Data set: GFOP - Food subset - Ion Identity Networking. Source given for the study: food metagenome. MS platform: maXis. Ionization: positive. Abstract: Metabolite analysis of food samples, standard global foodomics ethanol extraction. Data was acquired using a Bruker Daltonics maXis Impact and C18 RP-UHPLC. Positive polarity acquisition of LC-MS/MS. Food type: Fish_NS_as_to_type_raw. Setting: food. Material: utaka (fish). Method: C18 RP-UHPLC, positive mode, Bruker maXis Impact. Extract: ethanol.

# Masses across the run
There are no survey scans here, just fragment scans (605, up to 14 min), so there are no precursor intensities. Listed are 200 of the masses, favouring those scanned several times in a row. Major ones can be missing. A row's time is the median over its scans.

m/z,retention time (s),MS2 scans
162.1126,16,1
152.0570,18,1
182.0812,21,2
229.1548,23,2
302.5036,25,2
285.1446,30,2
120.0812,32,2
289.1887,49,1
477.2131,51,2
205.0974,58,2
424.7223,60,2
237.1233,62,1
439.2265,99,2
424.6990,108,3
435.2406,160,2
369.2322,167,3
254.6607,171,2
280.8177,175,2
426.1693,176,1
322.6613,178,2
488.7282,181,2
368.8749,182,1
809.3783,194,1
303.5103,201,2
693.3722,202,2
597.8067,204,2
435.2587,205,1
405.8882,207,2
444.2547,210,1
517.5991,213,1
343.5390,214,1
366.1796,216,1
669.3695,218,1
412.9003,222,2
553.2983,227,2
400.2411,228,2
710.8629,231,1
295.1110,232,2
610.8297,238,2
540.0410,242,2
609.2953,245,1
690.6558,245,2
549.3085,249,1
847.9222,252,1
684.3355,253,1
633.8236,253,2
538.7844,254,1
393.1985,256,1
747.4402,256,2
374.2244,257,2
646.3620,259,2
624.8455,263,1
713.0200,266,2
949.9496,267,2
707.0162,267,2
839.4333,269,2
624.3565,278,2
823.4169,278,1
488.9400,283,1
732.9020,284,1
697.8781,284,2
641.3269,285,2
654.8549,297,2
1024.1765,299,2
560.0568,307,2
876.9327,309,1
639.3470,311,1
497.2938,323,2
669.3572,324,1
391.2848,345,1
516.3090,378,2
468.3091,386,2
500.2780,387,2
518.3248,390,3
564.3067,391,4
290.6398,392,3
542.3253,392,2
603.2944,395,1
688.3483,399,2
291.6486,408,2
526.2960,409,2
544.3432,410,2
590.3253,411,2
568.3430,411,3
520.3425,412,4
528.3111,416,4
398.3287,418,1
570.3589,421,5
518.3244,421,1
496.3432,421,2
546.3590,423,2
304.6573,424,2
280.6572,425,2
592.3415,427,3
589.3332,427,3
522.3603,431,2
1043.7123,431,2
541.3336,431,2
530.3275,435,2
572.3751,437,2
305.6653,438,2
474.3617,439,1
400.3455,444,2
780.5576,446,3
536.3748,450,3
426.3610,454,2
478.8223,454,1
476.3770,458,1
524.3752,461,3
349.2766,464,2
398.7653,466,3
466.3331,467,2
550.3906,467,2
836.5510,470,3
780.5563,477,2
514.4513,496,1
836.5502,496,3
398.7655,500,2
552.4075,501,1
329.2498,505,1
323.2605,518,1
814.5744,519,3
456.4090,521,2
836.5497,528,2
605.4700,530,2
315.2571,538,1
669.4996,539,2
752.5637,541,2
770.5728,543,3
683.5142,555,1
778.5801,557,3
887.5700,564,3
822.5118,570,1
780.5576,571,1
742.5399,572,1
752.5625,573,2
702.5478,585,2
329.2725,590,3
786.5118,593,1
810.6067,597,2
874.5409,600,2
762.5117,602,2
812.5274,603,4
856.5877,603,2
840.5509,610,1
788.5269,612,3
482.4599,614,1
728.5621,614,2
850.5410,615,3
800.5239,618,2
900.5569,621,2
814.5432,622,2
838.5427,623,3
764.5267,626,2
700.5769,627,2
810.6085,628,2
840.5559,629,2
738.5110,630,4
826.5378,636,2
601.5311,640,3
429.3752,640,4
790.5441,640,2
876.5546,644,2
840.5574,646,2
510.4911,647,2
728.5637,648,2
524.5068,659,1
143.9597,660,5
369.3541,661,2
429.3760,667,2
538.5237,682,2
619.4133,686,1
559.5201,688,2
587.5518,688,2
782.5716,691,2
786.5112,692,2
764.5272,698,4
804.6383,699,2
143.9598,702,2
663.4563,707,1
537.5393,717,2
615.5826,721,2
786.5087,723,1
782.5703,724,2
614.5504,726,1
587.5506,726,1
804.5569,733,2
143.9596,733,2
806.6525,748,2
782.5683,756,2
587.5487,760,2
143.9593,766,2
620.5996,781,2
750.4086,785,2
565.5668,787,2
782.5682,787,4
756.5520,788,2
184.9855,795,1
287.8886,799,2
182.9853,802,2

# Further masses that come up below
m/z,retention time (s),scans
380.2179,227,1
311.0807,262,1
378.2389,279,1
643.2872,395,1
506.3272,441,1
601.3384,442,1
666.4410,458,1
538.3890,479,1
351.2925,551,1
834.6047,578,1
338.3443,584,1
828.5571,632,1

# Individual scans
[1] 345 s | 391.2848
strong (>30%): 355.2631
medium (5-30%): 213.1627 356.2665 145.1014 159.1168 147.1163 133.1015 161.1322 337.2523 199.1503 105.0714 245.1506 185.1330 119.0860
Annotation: Neutral formula C24H40O5 ([M+H-H2O]+); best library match cholic acid, SMILES CC(CCC(=O)O)C1CCC2C3C(O)CC4CC(O)CCC4(C)C3CC(O)C12C.

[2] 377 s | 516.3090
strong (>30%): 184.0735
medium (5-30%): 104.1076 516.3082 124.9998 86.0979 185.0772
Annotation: Fragments are those of a lysophosphatidylcholine. Mass fits LPC 18:4, C26H46NO7P, as [M+H]+.

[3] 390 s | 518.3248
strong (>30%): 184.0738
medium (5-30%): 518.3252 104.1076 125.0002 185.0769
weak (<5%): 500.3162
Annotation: Lipid: LPC 18:3 (C26H48NO7P, [M+H]+).

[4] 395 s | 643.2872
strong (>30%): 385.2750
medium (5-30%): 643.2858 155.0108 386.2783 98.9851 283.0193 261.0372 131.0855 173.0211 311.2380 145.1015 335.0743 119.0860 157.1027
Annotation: A weak lead: LPI 20:4, C29H49O12P, [M+Na]+. This scan alone may not settle the call.

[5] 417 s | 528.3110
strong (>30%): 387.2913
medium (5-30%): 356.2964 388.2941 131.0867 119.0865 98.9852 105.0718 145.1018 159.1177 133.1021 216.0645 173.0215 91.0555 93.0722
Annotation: Level 3: LPE 22:5 | C27H46NO7P | [M+H]+. The chain is known only by its carbons and double bonds.

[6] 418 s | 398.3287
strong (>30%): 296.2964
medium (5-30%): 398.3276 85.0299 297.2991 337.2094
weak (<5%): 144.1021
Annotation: A weak lead: CAR 16:1, C23H44NO4, [M]+.

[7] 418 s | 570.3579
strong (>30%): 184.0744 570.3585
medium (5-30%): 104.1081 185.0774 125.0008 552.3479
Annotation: Fragments are those of a lysophosphatidylcholine. Mass fits LPC 22:5, C30H52NO7P, as [M+H]+.

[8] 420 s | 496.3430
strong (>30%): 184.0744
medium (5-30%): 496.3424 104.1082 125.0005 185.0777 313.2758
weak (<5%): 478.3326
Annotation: LPC 16:0, C24H50NO7P, [M+H]+; lysophosphatidylcholine by its class-specific fragments.

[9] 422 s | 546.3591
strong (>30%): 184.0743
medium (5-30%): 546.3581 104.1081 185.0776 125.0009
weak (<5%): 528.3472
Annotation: LPC 20:3, C28H52NO7P, [M+H]+; lysophosphatidylcholine by its class-specific fragments.

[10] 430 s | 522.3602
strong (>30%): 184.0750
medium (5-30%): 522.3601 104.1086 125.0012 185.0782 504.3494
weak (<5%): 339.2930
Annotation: LPC 18:1, C26H52NO7P, [M+H]+; lysophosphatidylcholine by its class-specific fragments.

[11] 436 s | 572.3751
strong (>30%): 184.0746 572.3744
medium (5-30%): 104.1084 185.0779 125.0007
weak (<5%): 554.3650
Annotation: LPC 22:4, C30H54NO7P, [M+H]+; lysophosphatidylcholine by its class-specific fragments.

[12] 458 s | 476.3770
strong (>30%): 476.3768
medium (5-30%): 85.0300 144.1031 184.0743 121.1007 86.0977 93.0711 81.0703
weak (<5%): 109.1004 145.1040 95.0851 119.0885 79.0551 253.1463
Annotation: CAR 22:4, C29H49NO4, [M+H]+; acylcarnitine by its class-specific fragments.

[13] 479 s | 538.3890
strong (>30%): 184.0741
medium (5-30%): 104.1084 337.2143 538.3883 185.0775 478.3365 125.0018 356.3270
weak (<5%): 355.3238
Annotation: [M+H]+ of LPC 19:0, C27H56NO7P (rule-based lipid annotation).

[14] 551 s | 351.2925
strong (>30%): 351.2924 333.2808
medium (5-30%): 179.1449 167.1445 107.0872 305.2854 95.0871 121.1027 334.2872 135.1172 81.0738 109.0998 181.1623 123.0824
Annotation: Tentatively 3,4-Dimethyl-5-pentyl-2-furanundecanoic acid, CCCCCc1oc(CCCCCCCCCCC(=O)O)c(C)c1C or a related isomer (C22H38O3, [M+H]+).
Ranked candidates for C22H38O3 [M+H]+:
3,4-Dimethyl-5-pentyl-2-furanundecanoic acid, CCCCCc1oc(CCCCCCCCCCC(=O)O)c(C)c1C (0.41)
11-(5-hexyl-4-methylfuran-2-yl)undecanoic acid, CCCCCCc1oc(CCCCCCCCCCC(=O)O)cc1C (0.04)
not listed (0.55)

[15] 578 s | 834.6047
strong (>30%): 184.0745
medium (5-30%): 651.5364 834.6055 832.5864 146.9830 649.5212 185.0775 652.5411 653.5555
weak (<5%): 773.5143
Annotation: [M+H]+ of PC 40:6, C48H84NO8P.

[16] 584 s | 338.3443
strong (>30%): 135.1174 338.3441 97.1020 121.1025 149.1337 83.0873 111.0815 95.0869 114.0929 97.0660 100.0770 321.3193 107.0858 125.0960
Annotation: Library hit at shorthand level: FA 22:1 amide | C22H43NO | [M+H]+. Compound class: fatty acid amide.

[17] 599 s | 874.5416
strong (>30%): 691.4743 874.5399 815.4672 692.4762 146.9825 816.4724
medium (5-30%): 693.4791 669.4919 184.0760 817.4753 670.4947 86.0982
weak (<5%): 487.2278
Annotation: [M+Na]+ of PC 42:11, C50H78NO8P.

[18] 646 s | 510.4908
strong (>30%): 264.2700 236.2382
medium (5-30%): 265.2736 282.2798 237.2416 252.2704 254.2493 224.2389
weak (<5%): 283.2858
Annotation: [M+H]+ of Cer 32:1;O2, C32H63NO3 (rule-based lipid annotation).

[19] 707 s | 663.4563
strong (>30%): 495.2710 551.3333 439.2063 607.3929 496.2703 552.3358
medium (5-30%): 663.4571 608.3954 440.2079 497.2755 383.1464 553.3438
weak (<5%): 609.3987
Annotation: C42H63O4P, seen as [M+H]+. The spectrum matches Tris(2,4-di-tert-butylphenyl)phosphate, CC(C)(C)c1ccc(OP(=O)(Oc2ccc(C(C)(C)C)cc2C(C)(C)C)Oc2ccc(C(C)(C)C)cc2C(C)(C)C)c(C(C)(C)C)c1 (MSI level 2). Class: Organic phosphoric acids and derivatives.

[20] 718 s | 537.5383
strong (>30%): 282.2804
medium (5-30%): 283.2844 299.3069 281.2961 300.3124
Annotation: Tentatively N-[2-(hexadecanoylamino)ethyl]hexadecanamide, CCCCCCCCCCCCCCCC(=O)NCCNC(=O)CCCCCCCCCCCCCCC or a related isomer (C34H68N2O2, [M+H]+).

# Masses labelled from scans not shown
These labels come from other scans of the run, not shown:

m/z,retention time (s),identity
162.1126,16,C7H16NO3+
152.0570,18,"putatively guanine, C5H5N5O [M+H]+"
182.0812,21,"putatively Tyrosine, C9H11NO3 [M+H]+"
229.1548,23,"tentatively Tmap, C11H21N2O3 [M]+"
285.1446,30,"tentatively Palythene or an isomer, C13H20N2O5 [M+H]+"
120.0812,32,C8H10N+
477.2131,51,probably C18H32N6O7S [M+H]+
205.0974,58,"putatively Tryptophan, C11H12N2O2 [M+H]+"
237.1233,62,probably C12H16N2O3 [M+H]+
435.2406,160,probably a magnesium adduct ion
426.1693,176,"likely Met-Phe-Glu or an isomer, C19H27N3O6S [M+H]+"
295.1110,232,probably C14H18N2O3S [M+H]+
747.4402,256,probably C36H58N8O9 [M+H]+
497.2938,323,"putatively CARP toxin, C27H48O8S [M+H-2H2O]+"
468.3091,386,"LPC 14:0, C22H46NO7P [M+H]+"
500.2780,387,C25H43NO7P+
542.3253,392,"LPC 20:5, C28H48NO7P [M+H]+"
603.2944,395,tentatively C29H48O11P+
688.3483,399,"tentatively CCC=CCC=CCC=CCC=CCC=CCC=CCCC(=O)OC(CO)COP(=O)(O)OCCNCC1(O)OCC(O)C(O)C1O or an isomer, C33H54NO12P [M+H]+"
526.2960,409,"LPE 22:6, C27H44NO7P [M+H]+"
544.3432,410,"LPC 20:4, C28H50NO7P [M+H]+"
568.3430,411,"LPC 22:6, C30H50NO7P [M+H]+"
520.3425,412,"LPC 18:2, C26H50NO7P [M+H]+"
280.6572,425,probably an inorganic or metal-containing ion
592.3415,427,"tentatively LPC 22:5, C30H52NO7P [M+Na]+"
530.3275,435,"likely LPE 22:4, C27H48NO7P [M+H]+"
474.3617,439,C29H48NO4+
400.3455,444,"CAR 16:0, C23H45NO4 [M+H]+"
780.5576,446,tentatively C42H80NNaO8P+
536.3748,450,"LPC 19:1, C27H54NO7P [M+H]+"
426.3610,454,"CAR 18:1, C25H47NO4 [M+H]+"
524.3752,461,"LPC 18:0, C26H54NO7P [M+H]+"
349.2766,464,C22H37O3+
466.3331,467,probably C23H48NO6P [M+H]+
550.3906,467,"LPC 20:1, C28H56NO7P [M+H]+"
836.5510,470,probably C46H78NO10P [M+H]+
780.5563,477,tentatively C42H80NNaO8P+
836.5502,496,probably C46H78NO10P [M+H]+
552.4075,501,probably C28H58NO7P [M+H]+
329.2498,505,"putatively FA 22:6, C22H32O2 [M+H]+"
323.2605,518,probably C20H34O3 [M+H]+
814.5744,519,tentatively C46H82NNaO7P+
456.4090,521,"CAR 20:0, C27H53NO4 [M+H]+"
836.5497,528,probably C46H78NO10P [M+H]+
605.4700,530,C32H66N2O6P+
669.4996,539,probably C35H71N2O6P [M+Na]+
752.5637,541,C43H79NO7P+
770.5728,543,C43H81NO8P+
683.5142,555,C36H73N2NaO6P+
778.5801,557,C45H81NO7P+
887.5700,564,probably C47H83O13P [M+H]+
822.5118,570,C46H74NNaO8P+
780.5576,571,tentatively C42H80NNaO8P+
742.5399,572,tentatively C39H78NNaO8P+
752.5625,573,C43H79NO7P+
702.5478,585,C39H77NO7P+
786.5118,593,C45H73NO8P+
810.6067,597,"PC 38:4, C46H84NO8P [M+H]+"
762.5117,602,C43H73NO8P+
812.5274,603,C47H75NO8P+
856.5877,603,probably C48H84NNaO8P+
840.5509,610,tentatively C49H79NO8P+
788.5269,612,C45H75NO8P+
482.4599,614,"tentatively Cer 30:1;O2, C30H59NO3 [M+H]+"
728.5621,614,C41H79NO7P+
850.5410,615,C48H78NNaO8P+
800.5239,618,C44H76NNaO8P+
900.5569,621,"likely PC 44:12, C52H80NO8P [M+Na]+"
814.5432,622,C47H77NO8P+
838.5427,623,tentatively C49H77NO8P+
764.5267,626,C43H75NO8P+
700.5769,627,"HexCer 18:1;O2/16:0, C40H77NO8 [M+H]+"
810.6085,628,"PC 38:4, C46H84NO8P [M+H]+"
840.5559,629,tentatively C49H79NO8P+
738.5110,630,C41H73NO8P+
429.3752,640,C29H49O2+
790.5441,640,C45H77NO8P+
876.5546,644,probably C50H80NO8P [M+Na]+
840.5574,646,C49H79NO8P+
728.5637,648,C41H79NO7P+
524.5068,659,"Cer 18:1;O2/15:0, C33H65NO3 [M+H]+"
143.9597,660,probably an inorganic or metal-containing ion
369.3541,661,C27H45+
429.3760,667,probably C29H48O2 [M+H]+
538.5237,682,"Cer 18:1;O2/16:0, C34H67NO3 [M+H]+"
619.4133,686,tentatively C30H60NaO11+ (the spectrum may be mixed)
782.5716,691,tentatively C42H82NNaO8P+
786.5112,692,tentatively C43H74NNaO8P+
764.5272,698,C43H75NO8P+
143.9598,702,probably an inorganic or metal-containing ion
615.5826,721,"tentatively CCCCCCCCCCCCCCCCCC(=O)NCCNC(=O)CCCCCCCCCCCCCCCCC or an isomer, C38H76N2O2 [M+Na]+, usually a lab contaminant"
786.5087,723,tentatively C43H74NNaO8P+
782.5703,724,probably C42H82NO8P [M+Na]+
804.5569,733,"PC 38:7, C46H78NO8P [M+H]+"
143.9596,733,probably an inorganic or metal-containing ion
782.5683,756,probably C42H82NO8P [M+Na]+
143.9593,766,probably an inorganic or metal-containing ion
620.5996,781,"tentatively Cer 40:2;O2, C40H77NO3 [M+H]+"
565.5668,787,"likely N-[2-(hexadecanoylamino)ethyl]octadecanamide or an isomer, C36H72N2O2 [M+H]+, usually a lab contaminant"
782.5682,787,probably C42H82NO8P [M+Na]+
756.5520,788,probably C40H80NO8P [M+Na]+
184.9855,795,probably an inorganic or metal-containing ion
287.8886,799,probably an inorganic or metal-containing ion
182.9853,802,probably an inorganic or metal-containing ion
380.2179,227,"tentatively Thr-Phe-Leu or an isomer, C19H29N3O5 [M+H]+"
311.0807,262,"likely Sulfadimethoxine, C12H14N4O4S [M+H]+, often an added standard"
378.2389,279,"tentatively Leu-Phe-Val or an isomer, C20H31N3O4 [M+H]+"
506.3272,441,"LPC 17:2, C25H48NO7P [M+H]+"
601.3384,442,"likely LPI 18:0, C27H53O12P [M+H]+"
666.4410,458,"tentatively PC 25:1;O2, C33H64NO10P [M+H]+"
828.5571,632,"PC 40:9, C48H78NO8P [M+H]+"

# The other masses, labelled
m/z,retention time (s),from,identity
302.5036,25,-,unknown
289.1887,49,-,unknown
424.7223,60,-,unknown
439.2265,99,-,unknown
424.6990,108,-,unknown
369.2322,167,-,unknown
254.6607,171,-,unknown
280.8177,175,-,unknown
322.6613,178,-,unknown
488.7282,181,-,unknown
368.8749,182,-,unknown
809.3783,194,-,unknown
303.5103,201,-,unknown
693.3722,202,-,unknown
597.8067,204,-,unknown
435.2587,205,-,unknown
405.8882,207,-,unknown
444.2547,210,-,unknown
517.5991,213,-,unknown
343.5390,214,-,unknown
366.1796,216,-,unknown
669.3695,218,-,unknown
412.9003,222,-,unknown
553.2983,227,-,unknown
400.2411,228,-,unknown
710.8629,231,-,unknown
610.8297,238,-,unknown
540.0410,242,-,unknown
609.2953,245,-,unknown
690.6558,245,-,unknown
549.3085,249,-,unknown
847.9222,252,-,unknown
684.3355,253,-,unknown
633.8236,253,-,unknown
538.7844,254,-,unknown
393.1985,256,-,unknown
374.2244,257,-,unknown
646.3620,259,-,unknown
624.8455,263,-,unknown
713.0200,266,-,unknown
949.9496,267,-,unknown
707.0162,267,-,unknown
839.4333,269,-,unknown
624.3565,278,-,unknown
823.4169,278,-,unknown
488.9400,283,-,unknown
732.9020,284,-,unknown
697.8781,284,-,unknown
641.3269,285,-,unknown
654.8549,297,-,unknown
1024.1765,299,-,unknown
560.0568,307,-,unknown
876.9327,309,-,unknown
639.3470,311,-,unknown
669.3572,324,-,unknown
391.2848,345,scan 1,"putatively cholic acid, C24H40O5 [M+H-H2O]+"
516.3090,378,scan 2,"LPC 18:4, C26H46NO7P [M+H]+"
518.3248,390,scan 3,"LPC 18:3, C26H48NO7P [M+H]+"
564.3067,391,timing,probably [M+Na]+ of the molecule that gives 542.3253 (LPC 20:5)
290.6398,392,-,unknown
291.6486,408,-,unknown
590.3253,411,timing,probably [M+Na]+ of the molecule that gives 568.3430 (LPC 22:6)
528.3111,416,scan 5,"LPE 22:5, C27H46NO7P [M+H]+"
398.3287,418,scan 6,"tentatively CAR 16:1, C23H44NO4 [M]+"
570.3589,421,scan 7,"LPC 22:5, C30H52NO7P [M+H]+"
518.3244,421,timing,probably [M+Na]+ of the molecule that gives 496.3432 (LPC 16:0)
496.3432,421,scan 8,"LPC 16:0, C24H50NO7P [M+H]+"
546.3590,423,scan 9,"LPC 20:3, C28H52NO7P [M+H]+"
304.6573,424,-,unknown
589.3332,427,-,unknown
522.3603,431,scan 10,"LPC 18:1, C26H52NO7P [M+H]+"
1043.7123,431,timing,probably [2M+H]+ of the molecule that gives 522.3603 (LPC 18:1)
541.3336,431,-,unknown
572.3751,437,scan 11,"LPC 22:4, C30H54NO7P [M+H]+"
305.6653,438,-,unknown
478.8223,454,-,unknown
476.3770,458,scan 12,"CAR 22:4, C29H49NO4 [M+H]+"
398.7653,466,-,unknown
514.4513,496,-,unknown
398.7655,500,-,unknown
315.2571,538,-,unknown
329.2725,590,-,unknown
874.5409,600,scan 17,"PC 42:11, C50H78NO8P [M+Na]+"
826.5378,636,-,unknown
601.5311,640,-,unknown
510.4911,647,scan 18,"Cer 32:1;O2, C32H63NO3 [M+H]+"
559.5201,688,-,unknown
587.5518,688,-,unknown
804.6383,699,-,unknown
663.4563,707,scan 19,"putatively Tris(2,4-di-tert-butylphenyl)phosphate, C42H63O4P [M+H]+, usually a lab contaminant"
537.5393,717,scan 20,"tentatively N-[2-(hexadecanoylamino)ethyl]hexadecanamide or an isomer, C34H68N2O2 [M+H]+, usually a lab contaminant"
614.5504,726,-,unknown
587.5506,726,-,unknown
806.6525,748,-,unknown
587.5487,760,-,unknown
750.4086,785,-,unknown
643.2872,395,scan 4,"tentatively LPI 20:4, C29H49O12P [M+Na]+"
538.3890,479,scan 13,"LPC 19:0, C27H56NO7P [M+H]+"
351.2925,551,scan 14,"tentatively 3,4-Dimethyl-5-pentyl-2-furanundecanoic acid or an isomer, C22H38O3 [M+H]+"
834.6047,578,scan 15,"PC 40:6, C48H84NO8P [M+H]+"
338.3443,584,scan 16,"putatively FA 22:1 amide, C22H43NO [M+H]+, usually a lab contaminant"

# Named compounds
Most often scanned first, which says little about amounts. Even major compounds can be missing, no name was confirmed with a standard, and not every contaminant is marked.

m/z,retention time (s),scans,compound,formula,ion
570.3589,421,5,LPC 22:5,C30H52NO7P,[M+H]+
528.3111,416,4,LPE 22:5,C27H46NO7P,[M+H]+
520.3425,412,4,LPC 18:2,C26H50NO7P,[M+H]+
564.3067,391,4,LPC 20:5,C28H48NO7P,probably [M+Na]+
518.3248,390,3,LPC 18:3,C26H48NO7P,[M+H]+
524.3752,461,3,LPC 18:0,C26H54NO7P,[M+H]+
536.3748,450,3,LPC 19:1,C27H54NO7P,[M+H]+
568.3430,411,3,LPC 22:6,C30H50NO7P,[M+H]+
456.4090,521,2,CAR 20:0,C27H53NO4,[M+H]+
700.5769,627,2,HexCer 18:1;O2/16:0,C40H77NO8,[M+H]+
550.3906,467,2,LPC 20:1,C28H56NO7P,[M+H]+
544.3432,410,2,LPC 20:4,C28H50NO7P,[M+H]+
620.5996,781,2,tentatively Cer 40:2;O2,C40H77NO3,[M+H]+
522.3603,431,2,LPC 18:1,C26H52NO7P,[M+H]+
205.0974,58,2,putatively Tryptophan,C11H12N2O2,[M+H]+
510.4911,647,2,Cer 32:1;O2,C32H63NO3,[M+H]+
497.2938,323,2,putatively CARP toxin,C27H48O8S,[M+H-2H2O]+
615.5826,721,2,"tentatively CCCCCCCCCCCCCCCCCC(=O)NCCNC(=O)CCCCCCCCCCCCCCCCC or an isomer, usually a lab contaminant",C38H76N2O2,[M+Na]+
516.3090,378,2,LPC 18:4,C26H46NO7P,[M+H]+
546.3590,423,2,LPC 20:3,C28H52NO7P,[M+H]+
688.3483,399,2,tentatively CCC=CCC=CCC=CCC=CCC=CCC=CCCC(=O)OC(CO)COP(=O)(O)OCCNCC1(O)OCC(O)C(O)C1O or an isomer,C33H54NO12P,[M+H]+
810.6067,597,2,PC 38:4,C46H84NO8P,[M+H]+
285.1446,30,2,tentatively Palythene or an isomer,C13H20N2O5,[M+H]+
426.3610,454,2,CAR 18:1,C25H47NO4,[M+H]+
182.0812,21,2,putatively Tyrosine,C9H11NO3,[M+H]+
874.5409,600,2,PC 42:11,C50H78NO8P,[M+Na]+
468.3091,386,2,LPC 14:0,C22H46NO7P,[M+H]+
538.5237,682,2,Cer 18:1;O2/16:0,C34H67NO3,[M+H]+
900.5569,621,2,likely PC 44:12,C52H80NO8P,[M+Na]+
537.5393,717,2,"tentatively N-[2-(hexadecanoylamino)ethyl]hexadecanamide or an isomer, usually a lab contaminant",C34H68N2O2,[M+H]+
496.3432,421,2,LPC 16:0,C24H50NO7P,[M+H]+
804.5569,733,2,PC 38:7,C46H78NO8P,[M+H]+
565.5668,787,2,"likely N-[2-(hexadecanoylamino)ethyl]octadecanamide or an isomer, usually a lab contaminant",C36H72N2O2,[M+H]+
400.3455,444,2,CAR 16:0,C23H45NO4,[M+H]+
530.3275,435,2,likely LPE 22:4,C27H48NO7P,[M+H]+
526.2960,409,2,LPE 22:6,C27H44NO7P,[M+H]+
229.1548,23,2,tentatively Tmap,C11H21N2O3,[M]+
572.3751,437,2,LPC 22:4,C30H54NO7P,[M+H]+
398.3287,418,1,tentatively CAR 16:1,C23H44NO4,[M]+
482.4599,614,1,tentatively Cer 30:1;O2,C30H59NO3,[M+H]+
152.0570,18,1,putatively guanine,C5H5N5O,[M+H]+
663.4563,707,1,"putatively Tris(2,4-di-tert-butylphenyl)phosphate, usually a lab contaminant",C42H63O4P,[M+H]+
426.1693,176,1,likely Met-Phe-Glu or an isomer,C19H27N3O6S,[M+H]+
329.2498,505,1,putatively FA 22:6,C22H32O2,[M+H]+
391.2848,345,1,putatively cholic acid,C24H40O5,[M+H-H2O]+
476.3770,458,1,CAR 22:4,C29H49NO4,[M+H]+
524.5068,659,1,Cer 18:1;O2/15:0,C33H65NO3,[M+H]+
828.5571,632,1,PC 40:9,C48H78NO8P,[M+H]+
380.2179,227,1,tentatively Thr-Phe-Leu or an isomer,C19H29N3O5,[M+H]+
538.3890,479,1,LPC 19:0,C27H56NO7P,[M+H]+
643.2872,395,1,tentatively LPI 20:4,C29H49O12P,[M+Na]+
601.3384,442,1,likely LPI 18:0,C27H53O12P,[M+H]+
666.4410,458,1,tentatively PC 25:1;O2,C33H64NO10P,[M+H]+
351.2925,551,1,"tentatively 3,4-Dimethyl-5-pentyl-2-furanundecanoic acid or an isomer",C22H38O3,[M+H]+
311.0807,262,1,"likely Sulfadimethoxine, often an added standard",C12H14N4O4S,[M+H]+
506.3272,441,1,LPC 17:2,C25H48NO7P,[M+H]+
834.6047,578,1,PC 40:6,C48H84NO8P,[M+H]+
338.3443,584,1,"putatively FA 22:1 amide, usually a lab contaminant",C22H43NO,[M+H]+
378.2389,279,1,tentatively Leu-Phe-Val or an isomer,C20H31N3O4,[M+H]+